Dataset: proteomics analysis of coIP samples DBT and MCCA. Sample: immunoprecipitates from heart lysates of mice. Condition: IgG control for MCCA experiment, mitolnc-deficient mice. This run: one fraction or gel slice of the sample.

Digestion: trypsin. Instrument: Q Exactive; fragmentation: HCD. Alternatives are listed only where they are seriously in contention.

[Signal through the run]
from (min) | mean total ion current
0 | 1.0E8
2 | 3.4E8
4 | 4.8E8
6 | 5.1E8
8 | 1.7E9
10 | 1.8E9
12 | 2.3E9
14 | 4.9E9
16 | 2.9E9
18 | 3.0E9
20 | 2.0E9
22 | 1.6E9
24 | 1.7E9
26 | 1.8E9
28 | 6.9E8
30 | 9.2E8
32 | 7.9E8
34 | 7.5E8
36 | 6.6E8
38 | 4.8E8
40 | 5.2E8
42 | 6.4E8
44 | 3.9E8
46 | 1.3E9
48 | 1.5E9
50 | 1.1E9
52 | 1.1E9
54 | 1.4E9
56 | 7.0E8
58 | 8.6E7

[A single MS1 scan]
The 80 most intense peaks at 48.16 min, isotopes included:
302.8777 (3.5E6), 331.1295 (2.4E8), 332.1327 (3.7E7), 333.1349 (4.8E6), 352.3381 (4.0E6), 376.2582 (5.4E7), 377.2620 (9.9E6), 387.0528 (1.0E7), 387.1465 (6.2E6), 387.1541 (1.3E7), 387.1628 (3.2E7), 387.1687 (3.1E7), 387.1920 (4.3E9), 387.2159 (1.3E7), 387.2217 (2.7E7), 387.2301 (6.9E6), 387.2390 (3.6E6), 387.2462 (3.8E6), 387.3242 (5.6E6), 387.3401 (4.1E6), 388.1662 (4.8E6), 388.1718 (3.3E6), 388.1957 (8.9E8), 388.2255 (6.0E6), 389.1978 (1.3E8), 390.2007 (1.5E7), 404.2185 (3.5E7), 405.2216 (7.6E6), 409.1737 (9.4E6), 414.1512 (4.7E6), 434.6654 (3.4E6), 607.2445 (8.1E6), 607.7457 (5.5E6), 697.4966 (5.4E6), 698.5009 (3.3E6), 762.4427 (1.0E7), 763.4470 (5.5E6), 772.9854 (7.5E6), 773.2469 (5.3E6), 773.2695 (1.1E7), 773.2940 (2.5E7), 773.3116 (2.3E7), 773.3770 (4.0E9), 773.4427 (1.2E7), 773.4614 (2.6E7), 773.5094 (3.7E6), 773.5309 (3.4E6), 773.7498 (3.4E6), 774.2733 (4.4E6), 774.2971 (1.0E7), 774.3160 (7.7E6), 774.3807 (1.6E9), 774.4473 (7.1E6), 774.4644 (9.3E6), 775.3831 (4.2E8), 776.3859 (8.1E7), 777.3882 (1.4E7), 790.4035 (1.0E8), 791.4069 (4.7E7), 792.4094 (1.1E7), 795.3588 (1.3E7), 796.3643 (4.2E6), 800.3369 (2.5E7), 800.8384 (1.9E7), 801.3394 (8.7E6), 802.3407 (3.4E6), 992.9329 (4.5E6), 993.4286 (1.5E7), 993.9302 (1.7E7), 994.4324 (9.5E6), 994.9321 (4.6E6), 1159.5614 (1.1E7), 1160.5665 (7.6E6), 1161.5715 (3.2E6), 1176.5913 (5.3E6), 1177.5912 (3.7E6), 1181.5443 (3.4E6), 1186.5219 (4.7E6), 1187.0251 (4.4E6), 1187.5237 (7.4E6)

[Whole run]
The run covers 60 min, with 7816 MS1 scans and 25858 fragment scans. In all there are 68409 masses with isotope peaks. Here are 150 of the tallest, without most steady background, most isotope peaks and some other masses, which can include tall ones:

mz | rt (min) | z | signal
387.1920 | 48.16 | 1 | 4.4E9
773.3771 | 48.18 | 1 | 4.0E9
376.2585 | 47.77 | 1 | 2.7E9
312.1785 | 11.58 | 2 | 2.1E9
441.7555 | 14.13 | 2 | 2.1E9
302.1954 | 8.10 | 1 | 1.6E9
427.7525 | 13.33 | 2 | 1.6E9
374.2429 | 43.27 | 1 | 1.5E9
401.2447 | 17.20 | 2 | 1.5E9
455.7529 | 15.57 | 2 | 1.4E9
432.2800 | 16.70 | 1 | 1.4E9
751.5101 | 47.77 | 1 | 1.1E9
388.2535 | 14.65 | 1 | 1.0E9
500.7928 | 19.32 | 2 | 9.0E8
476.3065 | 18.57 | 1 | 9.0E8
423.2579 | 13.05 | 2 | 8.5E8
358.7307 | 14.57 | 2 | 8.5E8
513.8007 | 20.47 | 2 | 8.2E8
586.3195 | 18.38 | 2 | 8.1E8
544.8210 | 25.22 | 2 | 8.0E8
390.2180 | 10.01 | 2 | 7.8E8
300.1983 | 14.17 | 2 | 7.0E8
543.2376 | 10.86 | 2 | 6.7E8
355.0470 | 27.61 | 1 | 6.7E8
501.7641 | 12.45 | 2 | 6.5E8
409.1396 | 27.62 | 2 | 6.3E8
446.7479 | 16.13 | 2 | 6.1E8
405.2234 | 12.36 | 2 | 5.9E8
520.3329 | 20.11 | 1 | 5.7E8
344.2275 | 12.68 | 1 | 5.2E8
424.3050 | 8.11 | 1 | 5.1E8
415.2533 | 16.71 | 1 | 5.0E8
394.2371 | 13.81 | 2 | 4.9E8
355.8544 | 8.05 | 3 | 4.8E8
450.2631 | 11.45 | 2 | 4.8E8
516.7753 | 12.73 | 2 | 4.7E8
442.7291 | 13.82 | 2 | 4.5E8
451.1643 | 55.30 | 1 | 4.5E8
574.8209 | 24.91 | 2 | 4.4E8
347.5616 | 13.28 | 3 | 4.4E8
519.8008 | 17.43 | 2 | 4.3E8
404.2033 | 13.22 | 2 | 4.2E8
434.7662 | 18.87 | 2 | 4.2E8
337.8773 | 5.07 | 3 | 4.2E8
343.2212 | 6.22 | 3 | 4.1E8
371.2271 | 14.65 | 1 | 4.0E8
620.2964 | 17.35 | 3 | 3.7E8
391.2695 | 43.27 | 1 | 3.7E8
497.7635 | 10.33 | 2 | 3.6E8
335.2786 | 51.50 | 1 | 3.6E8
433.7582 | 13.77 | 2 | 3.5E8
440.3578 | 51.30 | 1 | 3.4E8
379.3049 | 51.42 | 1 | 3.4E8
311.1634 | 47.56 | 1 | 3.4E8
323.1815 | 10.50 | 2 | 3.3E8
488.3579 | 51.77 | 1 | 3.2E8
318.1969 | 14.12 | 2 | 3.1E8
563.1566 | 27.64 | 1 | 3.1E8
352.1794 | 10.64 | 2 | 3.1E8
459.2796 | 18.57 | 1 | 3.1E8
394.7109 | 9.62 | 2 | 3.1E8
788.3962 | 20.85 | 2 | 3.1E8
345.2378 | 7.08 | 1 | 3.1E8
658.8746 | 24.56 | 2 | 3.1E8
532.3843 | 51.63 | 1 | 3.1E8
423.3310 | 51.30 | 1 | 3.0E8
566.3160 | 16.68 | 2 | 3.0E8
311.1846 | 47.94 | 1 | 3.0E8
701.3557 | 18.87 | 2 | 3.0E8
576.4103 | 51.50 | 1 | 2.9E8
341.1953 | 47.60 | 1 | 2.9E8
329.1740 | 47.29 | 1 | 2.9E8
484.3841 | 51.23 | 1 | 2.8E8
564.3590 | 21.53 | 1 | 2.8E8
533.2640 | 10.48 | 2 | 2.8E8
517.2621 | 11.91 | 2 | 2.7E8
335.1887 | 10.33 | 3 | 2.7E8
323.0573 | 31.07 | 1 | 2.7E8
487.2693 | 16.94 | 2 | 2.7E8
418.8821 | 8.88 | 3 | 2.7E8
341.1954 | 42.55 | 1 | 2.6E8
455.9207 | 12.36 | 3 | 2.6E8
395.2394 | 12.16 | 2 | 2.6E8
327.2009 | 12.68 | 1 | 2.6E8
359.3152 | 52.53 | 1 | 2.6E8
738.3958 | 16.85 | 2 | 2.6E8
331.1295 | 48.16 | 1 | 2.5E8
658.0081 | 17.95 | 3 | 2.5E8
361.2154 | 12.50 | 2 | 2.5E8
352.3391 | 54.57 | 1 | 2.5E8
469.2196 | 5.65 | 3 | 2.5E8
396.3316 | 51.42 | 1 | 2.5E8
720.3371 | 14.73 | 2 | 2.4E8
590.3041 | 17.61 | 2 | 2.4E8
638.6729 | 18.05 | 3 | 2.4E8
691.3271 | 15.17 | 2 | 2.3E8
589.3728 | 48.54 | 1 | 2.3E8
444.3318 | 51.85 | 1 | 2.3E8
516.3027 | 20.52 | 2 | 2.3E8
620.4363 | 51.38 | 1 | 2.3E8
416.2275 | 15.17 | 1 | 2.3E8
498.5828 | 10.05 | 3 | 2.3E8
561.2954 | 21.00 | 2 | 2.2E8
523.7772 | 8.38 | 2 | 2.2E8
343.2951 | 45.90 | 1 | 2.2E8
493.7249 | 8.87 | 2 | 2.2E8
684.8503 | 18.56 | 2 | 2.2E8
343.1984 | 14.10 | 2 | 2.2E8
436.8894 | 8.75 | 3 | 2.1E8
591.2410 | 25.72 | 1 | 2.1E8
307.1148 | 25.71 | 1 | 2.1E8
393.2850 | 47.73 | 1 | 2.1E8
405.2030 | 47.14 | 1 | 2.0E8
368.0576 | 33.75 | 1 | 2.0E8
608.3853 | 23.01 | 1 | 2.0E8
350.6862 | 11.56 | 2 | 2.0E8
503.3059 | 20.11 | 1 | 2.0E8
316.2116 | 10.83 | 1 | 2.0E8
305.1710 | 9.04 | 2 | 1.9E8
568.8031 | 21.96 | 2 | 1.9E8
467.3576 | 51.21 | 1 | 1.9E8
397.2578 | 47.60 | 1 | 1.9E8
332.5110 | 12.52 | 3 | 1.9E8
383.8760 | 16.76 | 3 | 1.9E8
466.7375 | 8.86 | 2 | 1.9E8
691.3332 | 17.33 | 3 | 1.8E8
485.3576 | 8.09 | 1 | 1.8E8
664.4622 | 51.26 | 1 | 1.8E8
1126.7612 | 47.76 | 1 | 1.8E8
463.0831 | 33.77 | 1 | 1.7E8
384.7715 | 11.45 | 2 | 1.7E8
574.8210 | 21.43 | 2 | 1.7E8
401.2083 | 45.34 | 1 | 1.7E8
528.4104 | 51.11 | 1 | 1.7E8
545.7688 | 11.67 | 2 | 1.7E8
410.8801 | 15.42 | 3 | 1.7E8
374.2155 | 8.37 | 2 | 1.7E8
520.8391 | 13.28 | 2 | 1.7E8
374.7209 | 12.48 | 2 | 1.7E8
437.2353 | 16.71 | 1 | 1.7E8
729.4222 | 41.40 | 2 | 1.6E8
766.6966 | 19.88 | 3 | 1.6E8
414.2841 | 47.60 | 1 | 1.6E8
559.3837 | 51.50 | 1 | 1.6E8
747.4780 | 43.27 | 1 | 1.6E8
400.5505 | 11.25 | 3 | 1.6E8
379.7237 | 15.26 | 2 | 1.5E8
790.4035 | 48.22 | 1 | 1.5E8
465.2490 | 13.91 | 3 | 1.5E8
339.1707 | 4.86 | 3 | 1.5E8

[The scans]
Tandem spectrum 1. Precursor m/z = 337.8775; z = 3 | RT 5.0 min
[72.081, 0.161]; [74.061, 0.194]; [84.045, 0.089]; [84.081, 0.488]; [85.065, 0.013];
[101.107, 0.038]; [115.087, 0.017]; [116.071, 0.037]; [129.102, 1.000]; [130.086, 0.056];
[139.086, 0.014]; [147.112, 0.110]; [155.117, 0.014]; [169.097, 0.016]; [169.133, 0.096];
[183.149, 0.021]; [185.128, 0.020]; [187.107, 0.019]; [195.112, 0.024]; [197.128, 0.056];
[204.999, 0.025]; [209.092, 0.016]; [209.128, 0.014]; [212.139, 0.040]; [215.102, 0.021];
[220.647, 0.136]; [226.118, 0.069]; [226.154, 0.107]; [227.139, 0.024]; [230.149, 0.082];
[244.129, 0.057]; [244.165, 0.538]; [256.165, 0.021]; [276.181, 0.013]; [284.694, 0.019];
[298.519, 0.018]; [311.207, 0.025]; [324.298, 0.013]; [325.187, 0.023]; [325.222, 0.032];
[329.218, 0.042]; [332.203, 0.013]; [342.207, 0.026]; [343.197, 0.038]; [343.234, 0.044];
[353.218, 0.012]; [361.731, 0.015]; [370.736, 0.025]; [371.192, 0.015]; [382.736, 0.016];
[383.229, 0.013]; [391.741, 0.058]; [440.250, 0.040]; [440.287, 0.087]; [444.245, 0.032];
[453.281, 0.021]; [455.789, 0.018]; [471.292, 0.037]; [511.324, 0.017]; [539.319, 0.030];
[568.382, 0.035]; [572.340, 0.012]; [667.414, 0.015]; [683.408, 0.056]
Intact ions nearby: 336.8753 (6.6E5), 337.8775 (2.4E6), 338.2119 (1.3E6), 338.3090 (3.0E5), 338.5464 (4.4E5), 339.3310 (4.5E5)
Matches: {"KTPK(ac)TAVPK": "good"}
Fragment annotation:
- 147.112: y1
- 74.061: y1^2
- 244.165: y2
- 343.234: y3
- 391.741: y7^2
- 230.149: b2
- 129.102: y1-18
- 130.086: y1-17
- 226.154: y2-18
- 227.139: y2-17
- 325.222: y3-18
- 667.414: y6-18
- 382.736: y7-18^2
- 383.229: y7-17^2
- 212.139: b2-18
- 101.107: a1
- 332.203: parent-17^3
- 325.187: internal K(ac)TA-18
- 343.197: internal K(ac)TA
- 440.250: internal PK(ac)TA
- 539.319: internal PK(ac)TAV
- 72.081: Imm-V
- 84.081: Imm-K-17

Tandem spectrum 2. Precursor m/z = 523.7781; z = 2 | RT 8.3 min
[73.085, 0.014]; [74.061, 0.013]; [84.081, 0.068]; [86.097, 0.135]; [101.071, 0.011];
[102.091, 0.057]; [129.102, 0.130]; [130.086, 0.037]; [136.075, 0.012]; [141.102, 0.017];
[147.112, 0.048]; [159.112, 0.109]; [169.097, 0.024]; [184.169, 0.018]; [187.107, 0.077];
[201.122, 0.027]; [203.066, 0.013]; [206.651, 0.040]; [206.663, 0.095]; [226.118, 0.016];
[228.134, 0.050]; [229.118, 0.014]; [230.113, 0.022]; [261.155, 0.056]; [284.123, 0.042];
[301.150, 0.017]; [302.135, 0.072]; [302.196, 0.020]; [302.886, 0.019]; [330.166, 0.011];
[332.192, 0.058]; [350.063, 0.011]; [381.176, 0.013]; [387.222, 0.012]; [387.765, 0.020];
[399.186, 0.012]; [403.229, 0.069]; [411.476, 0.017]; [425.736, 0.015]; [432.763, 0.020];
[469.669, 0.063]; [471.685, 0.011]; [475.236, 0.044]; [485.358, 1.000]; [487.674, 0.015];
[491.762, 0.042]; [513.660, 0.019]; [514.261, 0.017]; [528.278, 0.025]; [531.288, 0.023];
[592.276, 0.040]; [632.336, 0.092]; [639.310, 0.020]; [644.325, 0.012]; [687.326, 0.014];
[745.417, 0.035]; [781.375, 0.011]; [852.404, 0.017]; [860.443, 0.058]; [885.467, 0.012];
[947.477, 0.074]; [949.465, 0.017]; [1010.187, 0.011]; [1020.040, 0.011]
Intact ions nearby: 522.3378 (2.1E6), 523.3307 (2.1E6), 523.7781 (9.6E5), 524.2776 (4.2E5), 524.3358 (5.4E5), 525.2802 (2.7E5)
Matches: {"VSDLTQAANK": "firm"}
Fragment annotation:
- 147.112: y1
- 261.155: y2
- 332.192: y3
- 403.229: y4
- 531.288: y5
- 632.336: y6
- 745.417: y7
- 860.443: y8
- 947.477: y9
- 187.107: b2
- 302.135: b3
- 644.325: b6
- 129.102: y1-18
- 130.086: y1-17
- 514.261: y5-17
- 169.097: b2-18
- 284.123: b3-18
- 159.112: a2
- 301.150: internal TQA
- 330.166: internal DLT
- 74.061: Imm-T
- 84.081: Imm-K-17
- 86.097: Imm-L/I
- 101.071: Imm-Q

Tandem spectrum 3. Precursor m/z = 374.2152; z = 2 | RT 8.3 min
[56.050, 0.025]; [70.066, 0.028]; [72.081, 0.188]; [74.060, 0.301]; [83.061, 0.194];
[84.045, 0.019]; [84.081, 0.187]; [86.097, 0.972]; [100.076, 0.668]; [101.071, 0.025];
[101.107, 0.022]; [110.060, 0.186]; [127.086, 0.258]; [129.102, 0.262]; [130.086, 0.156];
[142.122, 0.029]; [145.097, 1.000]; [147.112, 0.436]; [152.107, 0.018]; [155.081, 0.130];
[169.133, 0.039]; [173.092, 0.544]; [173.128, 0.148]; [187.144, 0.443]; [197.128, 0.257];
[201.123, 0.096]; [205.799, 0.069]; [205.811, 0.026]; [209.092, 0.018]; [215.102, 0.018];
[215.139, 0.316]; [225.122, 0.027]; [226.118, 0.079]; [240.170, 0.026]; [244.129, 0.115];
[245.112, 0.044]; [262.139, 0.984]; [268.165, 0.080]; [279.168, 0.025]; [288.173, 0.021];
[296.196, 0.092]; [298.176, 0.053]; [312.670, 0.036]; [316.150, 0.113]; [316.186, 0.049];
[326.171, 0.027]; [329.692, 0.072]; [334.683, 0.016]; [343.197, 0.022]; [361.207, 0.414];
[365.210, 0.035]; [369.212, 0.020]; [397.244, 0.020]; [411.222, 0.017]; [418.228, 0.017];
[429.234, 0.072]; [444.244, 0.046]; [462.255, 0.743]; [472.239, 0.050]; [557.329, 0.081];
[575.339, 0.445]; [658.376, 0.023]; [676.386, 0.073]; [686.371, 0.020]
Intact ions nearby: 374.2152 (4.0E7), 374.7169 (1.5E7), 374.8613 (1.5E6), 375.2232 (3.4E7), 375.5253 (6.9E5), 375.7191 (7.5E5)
Matches: {"ATLTVDK": "firm"}
Fragment annotation:
- 147.112: y1
- 262.139: y2
- 361.207: y3
- 462.255: y4
- 575.339: y5
- 288.173: y5^2
- 676.386: y6
- 173.092: b2
- 129.102: y1-18
- 130.086: y1-17
- 244.129: y2-18
- 245.112: y2-17
- 343.197: y3-18
- 444.244: y4-18
- 557.329: y5-18
- 279.168: y5-18^2
- 658.376: y6-18
- 329.692: y6-18^2
- 155.081: b2-18
- 268.165: b3-18
- 369.212: b4-18
- 145.097: a2
- 365.210: parent-18^2
- 173.128: internal TV-28
- 187.144: internal TL-28
- 197.128: internal TL-18
- 201.123: internal TV
- 215.102: internal VD
- 215.139: internal TL
- 298.176: internal TLT-18
- 316.150: internal TVD
- 316.186: internal TLT
- 429.234: internal LTVD
- 72.081: Imm-V
- 74.060: Imm-T
- 84.081: Imm-K-17
- 86.097: Imm-L/I
- 101.107: Imm-K

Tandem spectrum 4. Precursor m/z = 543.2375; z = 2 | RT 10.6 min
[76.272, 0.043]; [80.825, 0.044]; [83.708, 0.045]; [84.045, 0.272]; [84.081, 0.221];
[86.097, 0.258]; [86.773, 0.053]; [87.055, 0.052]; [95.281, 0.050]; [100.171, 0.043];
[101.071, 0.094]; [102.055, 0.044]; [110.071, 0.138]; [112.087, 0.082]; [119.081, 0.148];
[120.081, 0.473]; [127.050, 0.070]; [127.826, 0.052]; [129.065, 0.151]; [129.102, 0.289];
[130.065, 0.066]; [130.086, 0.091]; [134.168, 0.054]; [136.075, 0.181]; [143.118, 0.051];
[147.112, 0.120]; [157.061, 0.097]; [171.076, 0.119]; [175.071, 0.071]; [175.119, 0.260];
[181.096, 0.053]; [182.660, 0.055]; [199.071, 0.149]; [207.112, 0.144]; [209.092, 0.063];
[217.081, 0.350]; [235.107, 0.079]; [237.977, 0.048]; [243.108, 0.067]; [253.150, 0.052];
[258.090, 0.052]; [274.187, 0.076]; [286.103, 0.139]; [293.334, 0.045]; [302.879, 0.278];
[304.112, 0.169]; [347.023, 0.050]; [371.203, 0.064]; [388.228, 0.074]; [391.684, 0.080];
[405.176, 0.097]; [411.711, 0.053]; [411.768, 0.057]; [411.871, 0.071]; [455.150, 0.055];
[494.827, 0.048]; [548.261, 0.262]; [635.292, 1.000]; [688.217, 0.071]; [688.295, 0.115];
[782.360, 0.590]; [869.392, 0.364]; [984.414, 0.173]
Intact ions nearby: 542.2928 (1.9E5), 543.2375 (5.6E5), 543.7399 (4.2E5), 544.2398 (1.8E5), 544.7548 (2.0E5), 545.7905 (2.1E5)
Matches: {"TDSFSC(cam)NVR": "firm"}
Fragment annotation:
- 175.119: y1
- 274.187: y2
- 388.228: y3
- 548.261: y4
- 635.292: y5
- 782.360: y6
- 391.684: y6^2
- 869.392: y7
- 984.414: y8
- 217.081: b2
- 304.112: b3
- 371.203: y3-17
- 199.071: b2-18
- 286.103: b3-18
- 207.112: internal SF-28
- 235.107: internal SF
- 87.055: Imm-N
- 112.087: Imm-R-17
- 120.081: Imm-F

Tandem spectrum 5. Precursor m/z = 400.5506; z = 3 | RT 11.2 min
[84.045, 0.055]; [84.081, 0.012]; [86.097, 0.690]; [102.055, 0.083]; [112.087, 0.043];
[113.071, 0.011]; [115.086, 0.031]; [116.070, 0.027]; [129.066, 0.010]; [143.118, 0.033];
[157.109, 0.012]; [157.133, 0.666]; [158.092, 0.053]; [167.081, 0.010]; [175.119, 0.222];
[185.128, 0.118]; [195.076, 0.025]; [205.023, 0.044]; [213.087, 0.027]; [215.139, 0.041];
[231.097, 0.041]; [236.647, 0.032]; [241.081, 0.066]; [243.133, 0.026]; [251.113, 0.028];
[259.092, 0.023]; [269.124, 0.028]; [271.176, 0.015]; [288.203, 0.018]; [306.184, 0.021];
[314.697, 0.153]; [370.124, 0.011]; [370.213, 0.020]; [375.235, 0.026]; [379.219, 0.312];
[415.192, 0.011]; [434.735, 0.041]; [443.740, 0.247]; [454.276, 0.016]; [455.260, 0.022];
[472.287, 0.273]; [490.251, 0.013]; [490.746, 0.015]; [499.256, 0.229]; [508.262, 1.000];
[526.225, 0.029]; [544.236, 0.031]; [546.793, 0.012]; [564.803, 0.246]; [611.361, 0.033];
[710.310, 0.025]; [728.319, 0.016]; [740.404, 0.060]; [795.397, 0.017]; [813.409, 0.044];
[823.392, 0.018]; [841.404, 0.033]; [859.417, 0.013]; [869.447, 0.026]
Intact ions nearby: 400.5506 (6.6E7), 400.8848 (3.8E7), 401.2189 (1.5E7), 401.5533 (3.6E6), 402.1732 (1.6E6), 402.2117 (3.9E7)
Matches: {"ALEEERPSLR": "firm"}
Fragment annotation:
- 175.119: y1
- 288.203: y2
- 375.235: y3
- 472.287: y4
- 236.647: y4^2
- 314.697: y5^2
- 379.219: y6^2
- 443.740: y7^2
- 508.262: y8^2
- 564.803: y9^2
- 185.128: b2
- 157.109: y1-18
- 158.092: y1-17
- 271.176: y2-17
- 454.276: y4-18
- 455.260: y4-17
- 611.361: y5-17
- 306.184: y5-17^2
- 740.404: y6-17
- 370.213: y6-18^2
- 869.447: y7-17
- 434.735: y7-18^2
- 499.256: y8-18^2
- 157.133: a2
- 215.139: internal LE-28
- 231.097: internal EE-28
- 241.081: internal EE-18
- 243.133: internal LE
- 259.092: internal EE
- 415.192: internal EER
- 544.236: internal EEER
- 84.045: Imm-E-18
- 86.097: Imm-L/I
- 102.055: Imm-E
- 112.087: Imm-R-17

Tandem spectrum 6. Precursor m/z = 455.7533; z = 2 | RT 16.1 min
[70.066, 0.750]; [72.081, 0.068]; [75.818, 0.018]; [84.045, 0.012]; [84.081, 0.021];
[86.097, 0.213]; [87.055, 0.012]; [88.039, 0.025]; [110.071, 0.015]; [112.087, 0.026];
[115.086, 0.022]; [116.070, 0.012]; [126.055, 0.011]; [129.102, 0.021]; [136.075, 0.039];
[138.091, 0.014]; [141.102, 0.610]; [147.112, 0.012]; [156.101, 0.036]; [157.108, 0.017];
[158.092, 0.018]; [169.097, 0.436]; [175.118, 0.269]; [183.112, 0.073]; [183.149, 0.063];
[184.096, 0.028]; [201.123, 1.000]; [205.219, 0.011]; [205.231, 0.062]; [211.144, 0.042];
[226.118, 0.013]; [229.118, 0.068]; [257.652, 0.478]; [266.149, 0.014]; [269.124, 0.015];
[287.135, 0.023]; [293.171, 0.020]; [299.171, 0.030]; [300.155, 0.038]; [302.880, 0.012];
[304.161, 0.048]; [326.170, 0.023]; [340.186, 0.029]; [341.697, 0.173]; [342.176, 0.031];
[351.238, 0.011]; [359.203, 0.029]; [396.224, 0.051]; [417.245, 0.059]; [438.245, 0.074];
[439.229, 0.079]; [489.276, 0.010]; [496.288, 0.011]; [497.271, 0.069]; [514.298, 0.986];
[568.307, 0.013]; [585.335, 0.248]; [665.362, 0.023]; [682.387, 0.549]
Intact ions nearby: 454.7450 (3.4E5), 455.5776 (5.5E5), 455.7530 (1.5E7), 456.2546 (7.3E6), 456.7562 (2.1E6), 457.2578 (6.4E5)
Matches: {"DLPAPIER": "firm"}
Fragment annotation:
- 175.118: y1
- 304.161: y2
- 417.245: y3
- 514.298: y4
- 257.652: y4^2
- 585.335: y5
- 293.171: y5^2
- 682.387: y6
- 341.697: y6^2
- 229.118: b2
- 326.170: b3
- 157.108: y1-18
- 158.092: y1-17
- 287.135: y2-17
- 496.288: y4-18
- 497.271: y4-17
- 568.307: y5-17
- 665.362: y6-17
- 88.039: a1
- 201.123: a2
- 141.102: internal PA-28
- 169.097: internal PA
- 183.149: internal LP-28
- 211.144: internal LP
- 266.149: internal PAP
- 340.186: internal PIE
- 70.066: Imm-P
- 84.045: Imm-E-18
- 86.097: Imm-L/I
- 112.087: Imm-R-17

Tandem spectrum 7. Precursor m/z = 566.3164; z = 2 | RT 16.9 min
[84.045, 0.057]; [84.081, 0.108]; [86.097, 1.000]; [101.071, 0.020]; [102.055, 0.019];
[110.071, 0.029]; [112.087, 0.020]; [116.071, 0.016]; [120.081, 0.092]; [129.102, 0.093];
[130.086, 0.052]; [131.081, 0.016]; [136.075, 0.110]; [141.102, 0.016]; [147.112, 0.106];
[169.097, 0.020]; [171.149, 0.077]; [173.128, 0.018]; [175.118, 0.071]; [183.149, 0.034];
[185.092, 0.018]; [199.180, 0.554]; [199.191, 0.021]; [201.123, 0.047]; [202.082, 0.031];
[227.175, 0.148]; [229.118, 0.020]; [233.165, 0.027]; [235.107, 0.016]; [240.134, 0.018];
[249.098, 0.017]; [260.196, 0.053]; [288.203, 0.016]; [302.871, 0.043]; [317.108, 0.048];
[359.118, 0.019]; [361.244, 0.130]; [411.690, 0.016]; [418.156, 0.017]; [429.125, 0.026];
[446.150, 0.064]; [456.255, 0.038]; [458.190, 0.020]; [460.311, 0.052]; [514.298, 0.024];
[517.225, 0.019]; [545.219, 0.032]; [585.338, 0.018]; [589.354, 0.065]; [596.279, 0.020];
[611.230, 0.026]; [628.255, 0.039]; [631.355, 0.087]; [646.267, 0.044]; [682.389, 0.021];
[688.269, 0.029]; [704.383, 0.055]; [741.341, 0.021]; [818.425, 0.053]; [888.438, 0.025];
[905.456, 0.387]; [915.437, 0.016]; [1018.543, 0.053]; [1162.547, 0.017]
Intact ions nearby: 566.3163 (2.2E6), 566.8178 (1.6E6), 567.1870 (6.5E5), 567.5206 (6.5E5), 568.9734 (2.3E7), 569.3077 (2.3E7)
Matches: {"LLSNDEVTIK": "firm"}
Fragment annotation:
- 147.112: y1
- 260.196: y2
- 361.244: y3
- 460.311: y4
- 589.354: y5
- 704.383: y6
- 818.425: y7
- 905.456: y8
- 1018.543: y9
- 227.175: b2
- 129.102: y1-18
- 130.086: y1-17
- 199.180: a2
- 173.128: internal LS-28
- 201.123: internal LS
- 202.082: internal SN
- 229.118: internal EV
- 317.108: internal SND
- 359.118: internal NDE
- 446.150: internal SNDE
- 458.190: internal NDEV
- 84.045: Imm-E-18
- 84.081: Imm-K-17
- 86.097: Imm-L/I
- 102.055: Imm-E

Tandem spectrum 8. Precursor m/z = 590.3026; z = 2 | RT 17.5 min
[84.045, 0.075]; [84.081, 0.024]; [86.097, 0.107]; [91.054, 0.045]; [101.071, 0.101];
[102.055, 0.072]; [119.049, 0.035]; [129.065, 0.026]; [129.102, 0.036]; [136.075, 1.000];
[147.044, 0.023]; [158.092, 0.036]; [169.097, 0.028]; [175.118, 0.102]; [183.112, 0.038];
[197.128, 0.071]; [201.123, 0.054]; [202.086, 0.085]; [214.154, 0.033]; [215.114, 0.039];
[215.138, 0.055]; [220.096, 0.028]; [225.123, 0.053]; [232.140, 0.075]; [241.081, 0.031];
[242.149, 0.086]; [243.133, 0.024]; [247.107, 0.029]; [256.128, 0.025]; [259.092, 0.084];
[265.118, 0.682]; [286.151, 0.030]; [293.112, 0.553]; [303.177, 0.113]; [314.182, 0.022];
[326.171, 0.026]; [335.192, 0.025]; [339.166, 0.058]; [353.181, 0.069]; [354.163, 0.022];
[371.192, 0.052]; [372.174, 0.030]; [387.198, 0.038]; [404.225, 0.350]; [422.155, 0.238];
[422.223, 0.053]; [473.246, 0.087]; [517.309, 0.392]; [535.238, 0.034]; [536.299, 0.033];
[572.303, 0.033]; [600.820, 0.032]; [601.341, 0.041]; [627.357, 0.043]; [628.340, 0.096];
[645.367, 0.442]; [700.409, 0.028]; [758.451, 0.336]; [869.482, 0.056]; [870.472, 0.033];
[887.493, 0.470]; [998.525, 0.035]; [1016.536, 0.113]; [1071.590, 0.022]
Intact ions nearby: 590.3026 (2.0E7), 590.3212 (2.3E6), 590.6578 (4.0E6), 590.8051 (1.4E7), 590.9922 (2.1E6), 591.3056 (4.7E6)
Matches: {"YEELQITAGR": "firm"}
Fragment annotation:
- 175.118: y1
- 232.140: y2
- 303.177: y3
- 404.225: y4
- 517.309: y5
- 645.367: y6
- 758.451: y7
- 887.493: y8
- 1016.536: y9
- 293.112: b2
- 422.155: b3
- 535.238: b4
- 158.092: y1-17
- 215.114: y2-17
- 286.151: y3-17
- 387.198: y4-17
- 627.357: y6-18
- 628.340: y6-17
- 314.182: y6-18^2
- 869.482: y8-18
- 870.472: y8-17
- 998.525: y9-18
- 265.118: a2
- 129.065: internal AG
- 197.128: internal IT-18
- 214.154: internal LQ-28
- 215.138: internal IT
- 225.123: internal EL-18
- 241.081: internal EE-18
- 242.149: internal LQ
- 243.133: internal EL
- 259.092: internal EE
- 353.181: internal ELQ-18
- 354.163: internal EEL-18
- 371.192: internal ELQ
- 372.174: internal EEL
- 84.045: Imm-E-18
- 86.097: Imm-L/I
- 101.071: Imm-Q
- 102.055: Imm-E
- 136.075: Imm-Y

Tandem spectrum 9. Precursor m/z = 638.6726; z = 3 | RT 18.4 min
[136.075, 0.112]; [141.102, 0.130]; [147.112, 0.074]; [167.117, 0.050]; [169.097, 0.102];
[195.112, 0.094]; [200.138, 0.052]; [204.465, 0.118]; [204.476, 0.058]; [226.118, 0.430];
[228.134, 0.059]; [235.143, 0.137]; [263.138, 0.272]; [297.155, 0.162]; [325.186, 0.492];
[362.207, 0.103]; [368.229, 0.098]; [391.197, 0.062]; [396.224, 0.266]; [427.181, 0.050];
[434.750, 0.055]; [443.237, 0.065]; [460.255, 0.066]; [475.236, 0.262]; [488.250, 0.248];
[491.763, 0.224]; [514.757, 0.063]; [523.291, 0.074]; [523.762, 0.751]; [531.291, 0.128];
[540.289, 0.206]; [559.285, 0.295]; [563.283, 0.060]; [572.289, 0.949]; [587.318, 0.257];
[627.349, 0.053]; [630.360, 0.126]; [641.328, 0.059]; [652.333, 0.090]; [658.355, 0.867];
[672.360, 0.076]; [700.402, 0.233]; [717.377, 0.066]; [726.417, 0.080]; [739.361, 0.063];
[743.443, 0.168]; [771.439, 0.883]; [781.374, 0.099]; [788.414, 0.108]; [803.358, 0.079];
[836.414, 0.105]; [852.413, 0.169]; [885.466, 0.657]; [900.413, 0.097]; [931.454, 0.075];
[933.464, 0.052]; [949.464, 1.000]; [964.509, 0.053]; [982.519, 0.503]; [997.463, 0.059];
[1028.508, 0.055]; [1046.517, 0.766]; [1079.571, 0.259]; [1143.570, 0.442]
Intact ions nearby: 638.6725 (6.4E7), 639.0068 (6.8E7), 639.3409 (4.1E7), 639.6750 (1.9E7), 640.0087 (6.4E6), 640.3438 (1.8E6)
Matches: {"APQVYVLPPPAEEM(ox)TKK": "firm"}
Fragment annotation:
- 147.112: y1
- 523.291: y4
- 652.333: y5
- 781.374: y6
- 852.413: y7
- 949.464: y8
- 475.236: y8^2
- 1046.517: y9
- 523.762: y9^2
- 1143.570: y10
- 572.289: y10^2
- 169.097: b2
- 297.155: b3
- 396.224: b4
- 559.285: b5
- 658.355: b6
- 771.439: b7
- 717.377: y6-64
- 788.414: y7-64
- 885.466: y8-64
- 931.454: y8-18
- 443.237: y8-64^2
- 982.519: y9-64
- 1028.508: y9-18
- 491.763: y9-64^2
- 514.757: y9-18^2
- 1079.571: y10-64
- 540.289: y10-64^2
- 563.283: y10-18^2
- 641.328: b6-17
- 141.102: a2
- 368.229: a4
- 531.291: a5
- 630.360: a6
- 743.443: a7
- 167.117: internal PP-28
- 195.112: internal PP
- 200.138: internal QV-28
- 226.118: internal PQ
- 228.134: internal QV
- 235.143: internal VY-28
- 263.138: internal VY
- 325.186: internal PQV
- 362.207: internal VYV
- 391.197: internal QVY
- 427.181: internal PAEE
- 488.250: internal PQVY
- 587.318: internal PQVYV
- 700.402: internal PQVYVL
- 136.075: Imm-Y

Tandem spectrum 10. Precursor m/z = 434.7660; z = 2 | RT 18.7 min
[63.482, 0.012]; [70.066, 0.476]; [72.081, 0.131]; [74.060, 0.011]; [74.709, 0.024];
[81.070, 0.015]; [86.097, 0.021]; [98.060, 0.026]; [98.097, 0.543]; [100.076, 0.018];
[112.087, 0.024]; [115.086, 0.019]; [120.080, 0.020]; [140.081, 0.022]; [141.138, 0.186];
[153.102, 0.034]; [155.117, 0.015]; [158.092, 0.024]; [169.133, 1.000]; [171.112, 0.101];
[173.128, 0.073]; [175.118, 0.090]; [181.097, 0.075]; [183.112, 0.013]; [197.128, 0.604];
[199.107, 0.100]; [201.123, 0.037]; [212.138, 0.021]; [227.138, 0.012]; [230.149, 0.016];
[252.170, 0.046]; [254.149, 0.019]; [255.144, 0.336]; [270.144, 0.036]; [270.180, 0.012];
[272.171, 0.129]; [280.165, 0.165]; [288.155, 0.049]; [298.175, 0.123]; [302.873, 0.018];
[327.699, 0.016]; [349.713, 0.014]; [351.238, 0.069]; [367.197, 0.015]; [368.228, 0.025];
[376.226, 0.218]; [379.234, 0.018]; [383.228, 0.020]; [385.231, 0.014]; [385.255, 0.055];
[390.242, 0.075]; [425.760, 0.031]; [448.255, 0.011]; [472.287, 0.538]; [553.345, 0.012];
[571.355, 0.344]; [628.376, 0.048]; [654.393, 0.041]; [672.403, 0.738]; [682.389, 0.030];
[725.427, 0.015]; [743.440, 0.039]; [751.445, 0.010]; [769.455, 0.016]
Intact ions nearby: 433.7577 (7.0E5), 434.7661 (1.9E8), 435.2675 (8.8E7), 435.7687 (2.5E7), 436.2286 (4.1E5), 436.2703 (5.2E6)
Matches: {"(+26)-VATVSLPR": "tentative"}
Fragment annotation:
- 175.118: y1
- 272.171: y2
- 385.255: y3
- 472.287: y4
- 571.355: y5
- 672.403: y6
- 743.440: y7
- 197.128: b2
- 298.175: b3
- 158.092: y1-17
- 255.144: y2-17
- 368.228: y3-17
- 553.345: y5-18
- 654.393: y6-18
- 327.699: y6-18^2
- 725.427: y7-18
- 280.165: b3-18
- 379.234: b4-18
- 98.097: a1
- 169.133: a2
- 270.180: a3
- 425.760: parent-18^2
- 173.128: internal TV-28
- 183.112: internal TV-18
- 201.123: internal TV
- 270.144: internal TVS-18
- 288.155: internal TVS
- 70.066: Imm-P
- 72.081: Imm-V
- 74.060: Imm-T
- 86.097: Imm-L/I
- 112.087: Imm-R-17

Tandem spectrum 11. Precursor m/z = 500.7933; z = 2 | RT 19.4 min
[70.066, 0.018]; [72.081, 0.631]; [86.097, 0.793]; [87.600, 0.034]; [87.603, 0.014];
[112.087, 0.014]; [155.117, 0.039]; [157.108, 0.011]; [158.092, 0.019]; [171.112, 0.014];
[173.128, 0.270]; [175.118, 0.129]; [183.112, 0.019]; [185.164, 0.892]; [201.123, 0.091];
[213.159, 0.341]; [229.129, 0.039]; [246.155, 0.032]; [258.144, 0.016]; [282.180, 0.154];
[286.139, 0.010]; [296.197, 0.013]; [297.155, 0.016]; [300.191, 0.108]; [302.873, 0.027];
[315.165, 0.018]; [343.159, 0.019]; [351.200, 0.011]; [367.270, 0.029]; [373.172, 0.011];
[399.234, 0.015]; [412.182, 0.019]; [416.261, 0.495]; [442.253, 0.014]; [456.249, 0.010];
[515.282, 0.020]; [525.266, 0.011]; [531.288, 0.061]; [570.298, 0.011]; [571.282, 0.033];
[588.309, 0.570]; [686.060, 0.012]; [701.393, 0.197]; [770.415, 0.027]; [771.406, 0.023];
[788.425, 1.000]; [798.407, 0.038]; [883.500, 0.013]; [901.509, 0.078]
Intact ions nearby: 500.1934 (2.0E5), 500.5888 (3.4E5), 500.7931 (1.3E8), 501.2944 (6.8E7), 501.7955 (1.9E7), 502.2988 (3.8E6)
Matches: {"VLSIGDGIAR": "firm"}
Fragment annotation:
- 175.118: y1
- 246.155: y2
- 416.261: y4
- 531.288: y5
- 588.309: y6
- 701.393: y7
- 351.200: y7^2
- 788.425: y8
- 901.509: y9
- 213.159: b2
- 300.191: b3
- 157.108: y1-18
- 158.092: y1-17
- 229.129: y2-17
- 399.234: y4-17
- 570.298: y6-18
- 571.282: y6-17
- 770.415: y8-18
- 771.406: y8-17
- 883.500: y9-18
- 442.253: y9-18^2
- 282.180: b3-18
- 185.164: a2
- 171.112: internal IG
- 173.128: internal LS-28
- 183.112: internal LS-18
- 201.123: internal LS
- 258.144: internal SIG
- 286.139: internal IGD
- 343.159: internal IGDG
- 373.172: internal SIGD
- 72.081: Imm-V
- 86.097: Imm-L/I
- 112.087: Imm-R-17

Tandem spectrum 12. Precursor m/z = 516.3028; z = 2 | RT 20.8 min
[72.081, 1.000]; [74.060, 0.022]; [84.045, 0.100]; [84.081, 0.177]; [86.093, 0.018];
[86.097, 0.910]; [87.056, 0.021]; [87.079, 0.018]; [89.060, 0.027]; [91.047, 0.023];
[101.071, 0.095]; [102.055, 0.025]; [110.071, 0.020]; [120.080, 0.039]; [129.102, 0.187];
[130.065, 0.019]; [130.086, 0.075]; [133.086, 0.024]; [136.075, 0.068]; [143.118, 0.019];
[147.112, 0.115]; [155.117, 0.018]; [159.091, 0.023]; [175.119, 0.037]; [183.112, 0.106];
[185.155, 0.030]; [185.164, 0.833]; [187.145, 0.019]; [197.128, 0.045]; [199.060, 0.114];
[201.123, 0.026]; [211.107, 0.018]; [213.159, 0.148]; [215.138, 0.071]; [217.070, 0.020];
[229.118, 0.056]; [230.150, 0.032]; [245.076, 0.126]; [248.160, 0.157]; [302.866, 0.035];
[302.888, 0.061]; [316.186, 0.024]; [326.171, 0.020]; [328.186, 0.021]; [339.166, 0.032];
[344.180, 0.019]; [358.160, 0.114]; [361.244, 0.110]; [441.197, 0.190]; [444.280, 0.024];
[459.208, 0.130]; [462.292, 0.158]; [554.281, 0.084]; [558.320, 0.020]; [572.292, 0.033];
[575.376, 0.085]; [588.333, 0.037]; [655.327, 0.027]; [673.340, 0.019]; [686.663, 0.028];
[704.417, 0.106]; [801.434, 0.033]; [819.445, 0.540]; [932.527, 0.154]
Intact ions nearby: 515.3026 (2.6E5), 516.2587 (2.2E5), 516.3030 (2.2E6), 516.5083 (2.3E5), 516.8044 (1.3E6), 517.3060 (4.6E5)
Matches: {"VLDELTLTK": "firm"}
Fragment annotation:
- 147.112: y1
- 248.160: y2
- 361.244: y3
- 462.292: y4
- 575.376: y5
- 704.417: y6
- 819.445: y7
- 932.527: y8
- 213.159: b2
- 328.186: b3
- 129.102: y1-18
- 130.086: y1-17
- 230.150: y2-18
- 444.280: y4-18
- 801.434: y7-18
- 185.164: a2
- 187.145: internal LT-28
- 197.128: internal LT-18
- 201.123: internal LD-28
- 215.138: internal LT
- 229.118: internal LD
- 245.076: internal DE
- 316.186: internal TLT
- 326.171: internal ELT-18
- 344.180: internal ELT
- 358.160: internal LDE
- 459.208: internal DELT
- 72.081: Imm-V
- 74.060: Imm-T
- 84.045: Imm-E-18
- 84.081: Imm-K-17
- 86.097: Imm-L/I
- 102.055: Imm-E

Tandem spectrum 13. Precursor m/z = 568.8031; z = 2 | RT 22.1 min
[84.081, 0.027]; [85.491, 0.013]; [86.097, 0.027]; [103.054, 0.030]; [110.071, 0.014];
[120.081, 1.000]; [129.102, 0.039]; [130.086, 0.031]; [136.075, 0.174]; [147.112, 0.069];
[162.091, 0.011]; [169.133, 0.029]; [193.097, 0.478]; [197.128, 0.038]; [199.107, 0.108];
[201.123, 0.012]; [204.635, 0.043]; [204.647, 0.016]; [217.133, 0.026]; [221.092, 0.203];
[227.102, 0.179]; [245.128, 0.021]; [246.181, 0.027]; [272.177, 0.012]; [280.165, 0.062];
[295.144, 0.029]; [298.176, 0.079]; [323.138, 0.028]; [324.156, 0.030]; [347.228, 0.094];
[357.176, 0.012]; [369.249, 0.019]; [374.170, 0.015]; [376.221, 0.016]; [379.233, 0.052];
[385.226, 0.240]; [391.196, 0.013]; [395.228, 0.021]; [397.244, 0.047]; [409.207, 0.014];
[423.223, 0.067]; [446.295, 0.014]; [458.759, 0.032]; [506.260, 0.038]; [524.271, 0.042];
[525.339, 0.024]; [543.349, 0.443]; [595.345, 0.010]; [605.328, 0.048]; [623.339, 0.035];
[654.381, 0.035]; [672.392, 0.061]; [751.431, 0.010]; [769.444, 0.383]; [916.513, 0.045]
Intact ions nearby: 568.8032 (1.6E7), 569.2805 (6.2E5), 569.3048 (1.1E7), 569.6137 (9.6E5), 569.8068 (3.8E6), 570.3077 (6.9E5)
Matches: {"GYFPEPVTVK": "firm"}
Fragment annotation:
- 147.112: y1
- 246.181: y2
- 347.228: y3
- 446.295: y4
- 543.349: y5
- 272.177: y5^2
- 672.392: y6
- 769.444: y7
- 385.226: y7^2
- 916.513: y8
- 458.759: y8^2
- 221.092: b2
- 129.102: y1-18
- 130.086: y1-17
- 525.339: y5-18
- 654.381: y6-18
- 751.431: y7-18
- 376.221: y7-18^2
- 193.097: a2
- 169.133: internal PV-28
- 197.128: internal PV
- 199.107: internal PE-28
- 201.123: internal VT
- 217.133: internal FP-28
- 227.102: internal PE
- 245.128: internal FP
- 280.165: internal PVT-18
- 298.176: internal PVT
- 324.156: internal PEP
- 374.170: internal FPE
- 397.244: internal PVTV
- 423.223: internal PEPV
- 524.271: internal PEPVT
- 623.339: internal PEPVTV
- 84.081: Imm-K-17
- 120.081: Imm-F
- 136.075: Imm-Y

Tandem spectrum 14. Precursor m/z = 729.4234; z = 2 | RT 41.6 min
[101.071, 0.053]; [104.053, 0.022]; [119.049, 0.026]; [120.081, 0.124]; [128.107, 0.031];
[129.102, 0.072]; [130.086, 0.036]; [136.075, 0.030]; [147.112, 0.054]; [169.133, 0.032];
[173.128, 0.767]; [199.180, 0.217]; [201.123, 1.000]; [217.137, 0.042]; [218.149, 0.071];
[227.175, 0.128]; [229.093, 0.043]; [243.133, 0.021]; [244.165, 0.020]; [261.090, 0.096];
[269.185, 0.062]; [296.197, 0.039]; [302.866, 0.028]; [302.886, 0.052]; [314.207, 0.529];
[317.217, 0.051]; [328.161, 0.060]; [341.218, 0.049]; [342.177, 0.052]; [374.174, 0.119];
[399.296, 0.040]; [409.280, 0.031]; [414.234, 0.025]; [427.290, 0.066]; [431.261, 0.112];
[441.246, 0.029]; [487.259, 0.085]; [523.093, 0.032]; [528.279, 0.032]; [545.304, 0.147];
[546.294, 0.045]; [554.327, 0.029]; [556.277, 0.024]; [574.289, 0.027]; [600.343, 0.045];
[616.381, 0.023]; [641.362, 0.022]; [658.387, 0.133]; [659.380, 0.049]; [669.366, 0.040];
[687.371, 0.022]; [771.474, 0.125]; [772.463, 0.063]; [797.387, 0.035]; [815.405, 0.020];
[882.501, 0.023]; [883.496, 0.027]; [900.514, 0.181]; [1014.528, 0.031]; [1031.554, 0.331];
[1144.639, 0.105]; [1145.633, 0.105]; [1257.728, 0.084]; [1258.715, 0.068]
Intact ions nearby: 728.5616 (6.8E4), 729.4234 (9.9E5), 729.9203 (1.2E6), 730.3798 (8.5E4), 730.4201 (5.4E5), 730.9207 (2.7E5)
Matches: {"TVLIMELINNVAK": "firm"}
Fragment annotation:
- 147.112: y1
- 218.149: y2
- 317.217: y3
- 431.261: y4
- 545.304: y5
- 658.387: y6
- 771.474: y7
- 900.514: y8
- 1031.554: y9
- 1144.639: y10
- 1257.728: y11
- 201.123: b2
- 314.207: b3
- 427.290: b4
- 687.371: b6
- 129.102: y1-18
- 130.086: y1-17
- 414.234: y4-17
- 528.279: y5-17
- 641.362: y6-17
- 882.501: y8-18
- 1014.528: y9-17
- 296.197: b3-18
- 409.280: b4-18
- 669.366: b6-18
- 173.128: a2
- 399.296: a4
- 659.380: a6
- 199.180: internal LI-28
- 227.175: internal LI
- 229.093: internal NN
- 243.133: internal EL
- 261.090: internal ME
- 328.161: internal NNV
- 341.218: internal LIN
- 342.177: internal INN
- 374.174: internal IME
- 441.246: internal INNV
- 487.259: internal LIME
- 104.053: Imm-M
- 1145.633: y10 iso1

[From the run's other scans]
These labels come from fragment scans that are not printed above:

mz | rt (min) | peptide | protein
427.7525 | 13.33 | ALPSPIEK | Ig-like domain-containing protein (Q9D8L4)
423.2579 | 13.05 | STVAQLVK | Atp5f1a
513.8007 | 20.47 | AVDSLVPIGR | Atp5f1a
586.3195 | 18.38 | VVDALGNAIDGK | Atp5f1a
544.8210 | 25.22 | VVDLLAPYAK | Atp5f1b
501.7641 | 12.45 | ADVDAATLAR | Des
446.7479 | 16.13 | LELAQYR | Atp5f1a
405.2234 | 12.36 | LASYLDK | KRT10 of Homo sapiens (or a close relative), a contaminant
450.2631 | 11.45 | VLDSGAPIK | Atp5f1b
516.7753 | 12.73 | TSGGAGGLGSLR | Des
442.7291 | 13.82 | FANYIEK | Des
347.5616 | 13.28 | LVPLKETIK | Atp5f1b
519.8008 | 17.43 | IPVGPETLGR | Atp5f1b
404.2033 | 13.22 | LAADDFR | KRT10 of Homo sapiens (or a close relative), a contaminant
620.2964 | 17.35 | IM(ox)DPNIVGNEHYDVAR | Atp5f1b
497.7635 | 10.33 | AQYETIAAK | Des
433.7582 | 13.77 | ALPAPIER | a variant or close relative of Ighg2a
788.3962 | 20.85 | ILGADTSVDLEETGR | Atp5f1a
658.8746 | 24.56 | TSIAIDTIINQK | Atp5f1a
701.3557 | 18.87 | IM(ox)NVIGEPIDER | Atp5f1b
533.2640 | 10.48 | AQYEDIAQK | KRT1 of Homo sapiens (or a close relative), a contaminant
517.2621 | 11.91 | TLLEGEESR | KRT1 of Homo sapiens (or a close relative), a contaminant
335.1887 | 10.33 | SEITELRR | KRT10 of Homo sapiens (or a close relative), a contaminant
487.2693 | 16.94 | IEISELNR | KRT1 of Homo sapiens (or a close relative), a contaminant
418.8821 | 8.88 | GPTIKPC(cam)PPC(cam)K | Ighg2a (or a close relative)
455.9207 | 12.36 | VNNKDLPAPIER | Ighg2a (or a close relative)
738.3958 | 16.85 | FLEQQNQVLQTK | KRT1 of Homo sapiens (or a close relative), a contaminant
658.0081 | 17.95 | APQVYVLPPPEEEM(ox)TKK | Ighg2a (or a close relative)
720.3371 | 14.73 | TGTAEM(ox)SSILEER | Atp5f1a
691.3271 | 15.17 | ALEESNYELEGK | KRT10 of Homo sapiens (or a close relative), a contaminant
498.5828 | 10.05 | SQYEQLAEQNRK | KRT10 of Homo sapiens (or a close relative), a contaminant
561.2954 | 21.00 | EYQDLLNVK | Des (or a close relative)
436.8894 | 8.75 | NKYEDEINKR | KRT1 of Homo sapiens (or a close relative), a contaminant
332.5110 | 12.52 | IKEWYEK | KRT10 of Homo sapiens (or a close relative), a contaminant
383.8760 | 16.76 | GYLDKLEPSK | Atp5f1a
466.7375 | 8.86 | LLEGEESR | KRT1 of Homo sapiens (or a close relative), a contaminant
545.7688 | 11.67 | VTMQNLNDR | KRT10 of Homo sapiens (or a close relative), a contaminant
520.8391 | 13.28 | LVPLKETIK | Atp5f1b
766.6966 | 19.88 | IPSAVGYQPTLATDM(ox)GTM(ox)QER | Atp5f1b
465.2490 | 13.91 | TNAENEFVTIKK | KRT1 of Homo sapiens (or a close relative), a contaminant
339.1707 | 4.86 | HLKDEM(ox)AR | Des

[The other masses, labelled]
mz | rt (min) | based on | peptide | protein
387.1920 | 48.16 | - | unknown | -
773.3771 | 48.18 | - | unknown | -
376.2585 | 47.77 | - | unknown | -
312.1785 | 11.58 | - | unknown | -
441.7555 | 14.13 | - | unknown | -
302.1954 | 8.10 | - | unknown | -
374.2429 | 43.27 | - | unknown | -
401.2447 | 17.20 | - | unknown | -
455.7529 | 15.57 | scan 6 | DLPAPIER | Ighg2a (or a close relative)
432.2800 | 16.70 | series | likely a PEG-type polymer or detergent, one of a series 44.026 Da apart in neutral mass | -
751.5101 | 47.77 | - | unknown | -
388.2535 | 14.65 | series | likely a PEG-type polymer or detergent, one of a series 44.026 Da apart in neutral mass | -
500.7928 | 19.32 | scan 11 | VLSIGDGIAR | Atp5f1a
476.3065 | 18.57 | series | likely a PEG-type polymer or detergent, one of a series 44.026 Da apart in neutral mass | -
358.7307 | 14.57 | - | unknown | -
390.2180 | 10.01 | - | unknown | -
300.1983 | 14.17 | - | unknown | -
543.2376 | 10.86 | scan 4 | TDSFSC(cam)NVR | Ighg
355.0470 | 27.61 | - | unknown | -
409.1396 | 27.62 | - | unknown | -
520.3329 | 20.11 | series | likely a PEG-type polymer or detergent, one of a series 44.026 Da apart in neutral mass | -
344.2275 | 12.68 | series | likely a PEG-type polymer or detergent, one of a series 44.026 Da apart in neutral mass | -
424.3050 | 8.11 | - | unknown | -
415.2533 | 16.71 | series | likely a PEG-type polymer or detergent, one of a series 44.026 Da apart in neutral mass | -
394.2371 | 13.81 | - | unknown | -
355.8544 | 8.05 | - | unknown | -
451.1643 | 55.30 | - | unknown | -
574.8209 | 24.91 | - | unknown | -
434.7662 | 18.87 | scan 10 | (+26)-VATVSLPR (uncertain) | Trypsin (P00761) of Sus scrofa, a contaminant, if the peptide is right
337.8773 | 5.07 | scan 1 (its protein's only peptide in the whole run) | KTPK(ac)TAVPK | Naca (rests on one peptide)
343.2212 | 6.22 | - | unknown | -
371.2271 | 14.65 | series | likely a PEG-type polymer or detergent, one of a series 44.026 Da apart in neutral mass | -
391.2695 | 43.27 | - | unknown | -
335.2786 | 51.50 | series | likely a PEG-type polymer or detergent, one of a series 44.026 Da apart in neutral mass | -
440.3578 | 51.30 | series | likely a PEG-type polymer or detergent, one of a series 44.026 Da apart in neutral mass | -
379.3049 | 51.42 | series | likely a PEG-type polymer or detergent, one of a series 44.026 Da apart in neutral mass | -
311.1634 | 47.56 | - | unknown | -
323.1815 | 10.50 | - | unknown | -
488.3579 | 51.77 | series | likely a PEG-type polymer or detergent, one of a series 44.026 Da apart in neutral mass | -
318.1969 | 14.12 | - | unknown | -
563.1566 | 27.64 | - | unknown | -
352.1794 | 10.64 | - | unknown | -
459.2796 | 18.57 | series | likely a PEG-type polymer or detergent, one of a series 44.026 Da apart in neutral mass | -
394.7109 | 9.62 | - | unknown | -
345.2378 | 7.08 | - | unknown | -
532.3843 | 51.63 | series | likely a PEG-type polymer or detergent, one of a series 44.026 Da apart in neutral mass | -
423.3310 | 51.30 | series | likely a PEG-type polymer or detergent, one of a series 44.026 Da apart in neutral mass | -
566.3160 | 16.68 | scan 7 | LLSNDEVTIK | Tfg
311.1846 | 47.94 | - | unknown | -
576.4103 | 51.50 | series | likely a PEG-type polymer or detergent, one of a series 44.026 Da apart in neutral mass | -
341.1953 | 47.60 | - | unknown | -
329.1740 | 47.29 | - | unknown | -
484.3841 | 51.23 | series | likely a PEG-type polymer or detergent, one of a series 44.026 Da apart in neutral mass | -
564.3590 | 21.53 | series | likely a PEG-type polymer or detergent, one of a series 44.026 Da apart in neutral mass | -
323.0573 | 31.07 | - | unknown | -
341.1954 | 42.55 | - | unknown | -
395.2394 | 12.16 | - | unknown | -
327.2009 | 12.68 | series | likely a PEG-type polymer or detergent, one of a series 44.026 Da apart in neutral mass | -
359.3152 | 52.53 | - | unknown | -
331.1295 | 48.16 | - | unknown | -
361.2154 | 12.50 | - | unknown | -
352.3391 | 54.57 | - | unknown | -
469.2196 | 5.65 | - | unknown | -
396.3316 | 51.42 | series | likely a PEG-type polymer or detergent, one of a series 44.026 Da apart in neutral mass | -
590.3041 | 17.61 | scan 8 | YEELQITAGR | KRT1 of Homo sapiens (or a close relative), a contaminant
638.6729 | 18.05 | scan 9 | APQVYVLPPPAEEM(ox)TKK | Ig-like domain-containing protein (Q9D8L4)
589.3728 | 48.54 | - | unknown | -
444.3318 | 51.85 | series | likely a PEG-type polymer or detergent, one of a series 44.026 Da apart in neutral mass | -
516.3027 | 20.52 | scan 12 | VLDELTLTK | KRT10 of Homo sapiens (or a close relative), a contaminant
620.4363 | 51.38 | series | likely a PEG-type polymer or detergent, one of a series 44.026 Da apart in neutral mass | -
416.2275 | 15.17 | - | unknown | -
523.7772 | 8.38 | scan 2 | VSDLTQAANK | Des
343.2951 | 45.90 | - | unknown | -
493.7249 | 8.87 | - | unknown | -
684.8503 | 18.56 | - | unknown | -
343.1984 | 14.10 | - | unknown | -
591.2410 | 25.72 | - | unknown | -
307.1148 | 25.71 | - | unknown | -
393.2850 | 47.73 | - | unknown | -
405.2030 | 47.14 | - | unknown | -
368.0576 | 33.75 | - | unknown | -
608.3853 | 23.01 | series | likely a PEG-type polymer or detergent, one of a series 44.026 Da apart in neutral mass | -
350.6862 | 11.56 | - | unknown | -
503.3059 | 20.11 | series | likely a PEG-type polymer or detergent, one of a series 44.026 Da apart in neutral mass | -
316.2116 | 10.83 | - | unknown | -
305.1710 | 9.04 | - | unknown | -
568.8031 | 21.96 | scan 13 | GYFPEPVTVK | Ig gamma-3 chain C region (P03987)
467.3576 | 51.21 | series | likely a PEG-type polymer or detergent, one of a series 44.026 Da apart in neutral mass | -
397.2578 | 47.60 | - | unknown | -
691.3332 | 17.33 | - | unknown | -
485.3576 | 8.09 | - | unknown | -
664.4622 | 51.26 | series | likely a PEG-type polymer or detergent, one of a series 44.026 Da apart in neutral mass | -
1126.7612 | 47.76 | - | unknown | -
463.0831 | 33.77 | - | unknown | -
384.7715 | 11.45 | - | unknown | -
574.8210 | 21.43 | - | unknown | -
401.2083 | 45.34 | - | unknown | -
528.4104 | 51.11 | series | likely a PEG-type polymer or detergent, one of a series 44.026 Da apart in neutral mass | -
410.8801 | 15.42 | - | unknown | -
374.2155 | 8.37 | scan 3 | ATLTVDK | Igh (or a close relative)
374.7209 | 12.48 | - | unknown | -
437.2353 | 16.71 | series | likely a PEG-type polymer or detergent, one of a series 44.026 Da apart in neutral mass | -
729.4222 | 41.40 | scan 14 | TVLIMELINNVAK | Atp5f1b
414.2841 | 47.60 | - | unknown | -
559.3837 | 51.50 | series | likely a PEG-type polymer or detergent, one of a series 44.026 Da apart in neutral mass | -
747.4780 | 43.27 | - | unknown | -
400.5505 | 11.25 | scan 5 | ALEEERPSLR | Rnh1
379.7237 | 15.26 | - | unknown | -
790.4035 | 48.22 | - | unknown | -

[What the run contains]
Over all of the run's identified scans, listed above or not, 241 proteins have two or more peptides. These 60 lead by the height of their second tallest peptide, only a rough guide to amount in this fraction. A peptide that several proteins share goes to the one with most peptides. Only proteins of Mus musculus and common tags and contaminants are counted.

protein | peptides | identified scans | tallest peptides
ATP synthase F(1) complex subunit alpha, mitochondrial (Atp5f1a, Q03265) | 57 | 385 | 9.0E8 8.5E8 8.2E8
ATP synthase F(1) complex catalytic subunit beta, mitochondrial (Atp5f1b, P56480) | 40 | 411 | 8.0E8 7.1E8 4.8E8
Desmin (Des, P31001) | 47 | 221 | 6.5E8 4.7E8 4.5E8
Immunoglobulin heavy constant gamma 2A (Ighg2a, P01865) (or a close relative) | 44 | 258 | 1.4E9 4.4E8 3.5E8
Keratin, type I cytoskeletal 10 (KRT10, P13645, Homo sapiens), a common contaminant | 41 | 121 | 5.9E8 4.2E8 2.7E8
Keratin, type II cytoskeletal 1 (KRT1, P04264, Homo sapiens), a common contaminant | 49 | 153 | 2.8E8 2.7E8 2.7E8
Ig-like domain-containing protein (Q9D8L4) | 33 | 131 | 1.6E9 2.4E8 8.1E7
Ig gamma-3 chain C region (P03987) | 10 | 65 | 1.9E8 1.6E8 1.2E8
Ighg protein (Ighg, Q91Z05) | 21 | 82 | 6.7E8 1.4E8 1.2E8
TFG protein (Tfg, Q9Z1A1) | 16 | 41 | 3.0E8 1.4E8 1.9E7
Albumin (ALB, P02769, Bos taurus), a common contaminant | 45 | 99 | 1.4E8 1.3E8 7.2E7
Keratin, type II cytoskeletal 2 epidermal (KRT2, P35908, Homo sapiens), a common contaminant | 31 | 58 | 1.9E8 1.3E8 8.6E7
Anti-H5N1 hemagglutinin monoclonal anitbody H5M9 heavy chain (U5LP42) | 17 | 64 | 1.9E8 1.0E8 5.4E7
Trifunctional enzyme subunit beta, mitochondrial (Hadhb, Q99JY0) | 26 | 72 | 1.4E8 9.4E7 7.5E7
Igh protein (Igh, Q6PJA7) | 24 | 39 | 1.7E8 8.6E7 1.4E7
Keratin, type I cytoskeletal 9 (KRT9, P35527, Homo sapiens), a common contaminant | 29 | 82 | 1.4E8 7.6E7 5.6E7
Igh protein (Igh, Q2KHS9) | 22 | 40 | 3.0E8 6.2E7 5.0E7
ADP/ATP translocase 1 (Slc25a4, P48962) | 13 | 21 | 8.7E7 6.0E7 4.1E7
Ribonuclease inhibitor (Rnh1, Q91VI7) | 8 | 19 | 1.6E8 6.0E7 4.7E7
Very long-chain specific acyl-CoA dehydrogenase, mitochondrial (Acadvl, P50544) | 33 | 62 | 7.9E7 5.9E7 3.9E7
Trypsin (P00761, Sus scrofa), a common contaminant | 7 | 54 | 4.5E9 5.5E7 1.2E7
Sarcalumenin (Srl, Q7TQ48) | 22 | 50 | 1.2E8 5.1E7 3.9E7
Elongation factor 1-alpha 2 (Eef1a2, P62631) | 15 | 32 | 7.6E7 4.9E7 4.5E7
Heterogeneous nuclear ribonucleoprotein H (Hnrnph1, O35737) | 17 | 36 | 5.8E7 4.2E7 1.8E7
Vimentin (Vim, P20152) | 37 | 61 | 5.3E7 3.8E7 3.7E7
Isocitrate dehydrogenase [NADP], mitochondrial (Idh2, P54071) | 18 | 35 | 4.7E7 3.8E7 3.1E7
Igh protein (Igh, Q505N9) | 9 | 16 | 8.1E7 3.7E7 1.7E7
Heterogeneous nuclear ribonucleoprotein L (Hnrnpl, Q8R081) | 22 | 38 | 3.2E7 3.1E7 3.0E7
Igh protein (Igh-VJ558, Q99KA4) | 8 | 22 | 3.9E7 3.1E7 2.5E7
Tubulin beta-4B chain (Tubb4b, P68372) | 21 | 47 | 2.9E7 2.8E7 1.4E7
Igh protein (Igh, Q4V9Z4) | 5 | 10 | 6.7E7 2.5E7 1.5E7
Keratin, type II cytoskeletal 5 (KRT5, P13647, Homo sapiens), a common contaminant | 20 | 22 | 2.8E7 2.3E7 2.0E7
Elongation factor Tu, mitochondrial (Tufm, Q8BFR5) | 17 | 23 | 3.5E7 2.2E7 1.3E7
RNA-binding protein FUS (Fus, P56959) | 10 | 22 | 3.2E7 1.9E7 7.5E6
Heterogeneous nuclear ribonucleoprotein K (Hnrnpk, P61979) | 21 | 47 | 4.0E7 1.8E7 1.3E7
60 kDa heat shock protein, mitochondrial (Hspd1, P63038) | 20 | 26 | 2.3E7 1.8E7 1.8E7
Fumarate hydratase, mitochondrial (Fh, P97807) | 11 | 18 | 2.7E7 1.8E7 1.5E7
Actin, alpha cardiac muscle 1 (Actc1, P68033) (or a close relative) | 13 | 17 | 2.7E7 1.8E7 1.5E7
Igh protein (Igh, Q6PIP8) | 5 | 16 | 3.2E7 1.8E7 1.4E7
Tubulin alpha-4A chain (Tuba4a, P68368) | 13 | 29 | 2.4E7 1.7E7 1.1E7
Glyceraldehyde-3-phosphate dehydrogenase (Gapdh, P16858) | 8 | 10 | 1.7E7 1.7E7 9.7E6
Albumin (Alb, P07724) | 24 | 34 | 3.6E7 1.6E7 1.5E7
Igh protein (Igh, Q99LA6) | 5 | 6 | 2.5E7 1.6E7 9.7E6
Cytochrome b-c1 complex subunit 1, mitochondrial (Uqcrc1, Q9CZ13) | 12 | 14 | 2.3E7 1.5E7 1.3E7
Heterogeneous nuclear ribonucleoprotein Q (Syncrip, Q7TMK9) | 12 | 13 | 2.9E7 1.5E7 1.3E7
Igk protein (Igk, Q58EU8) | 8 | 13 | 1.8E7 1.4E7 9.5E6
Dihydrolipoyl dehydrogenase, mitochondrial (Dld, O08749) | 14 | 24 | 1.8E7 1.3E7 1.1E7
Keratin, type I cytoskeletal 16 (KRT16, P08779, Homo sapiens), a common contaminant | 12 | 13 | 1.6E7 1.3E7 1.3E7
Fibromodulin (Fmod, P50608) | 4 | 7 | 1.5E7 1.3E7 9.9E6
Annexin A7 (Anxa7, Q07076) | 16 | 22 | 1.7E7 1.2E7 9.8E6
Beta-enolase (Eno3, P21550) | 13 | 18 | 1.6E7 1.2E7 8.5E6
Dihydrolipoyllysine-residue acetyltransferase component of pyruvate dehydrogenase complex, mitochondrial (Dlat, Q8BMF4) | 11 | 17 | 4.1E7 1.2E7 6.5E6
Medium-chain specific acyl-CoA dehydrogenase, mitochondrial (Acadm, P45952) | 10 | 12 | 1.3E7 1.2E7 1.0E7
Immunoglobulin heavy variable V1-42 (Ighv1-42, A0A0A6YY38) | 2 | 4 | 2.4E7 1.2E7
Myosin-6 (Myh6, Q02566) | 50 | 54 | 2.1E7 1.1E7 7.2E6
Succinate dehydrogenase [ubiquinone] flavoprotein subunit, mitochondrial (Sdha, Q8K2B3) | 17 | 21 | 1.4E7 1.1E7 9.9E6
Ighg protein (Ighg, Q8R3H6) (or a close relative) | 5 | 7 | 1.4E7 1.1E7 7.0E6
Immunoglobulin heavy variable V1-23 (Ighv1-23, A0A0A6YVW3) | 3 | 6 | 5.4E7 1.1E7 2.6E6
KH domain-containing, RNA-binding, signal transduction-associated protein 1 (Khdrbs1, Q60749) | 5 | 6 | 1.1E7 1.0E7 2.8E6
MAb 44B1 heavy chain (HC, A0A0E4B366) | 5 | 6 | 1.6E7 1.0E7 2.6E6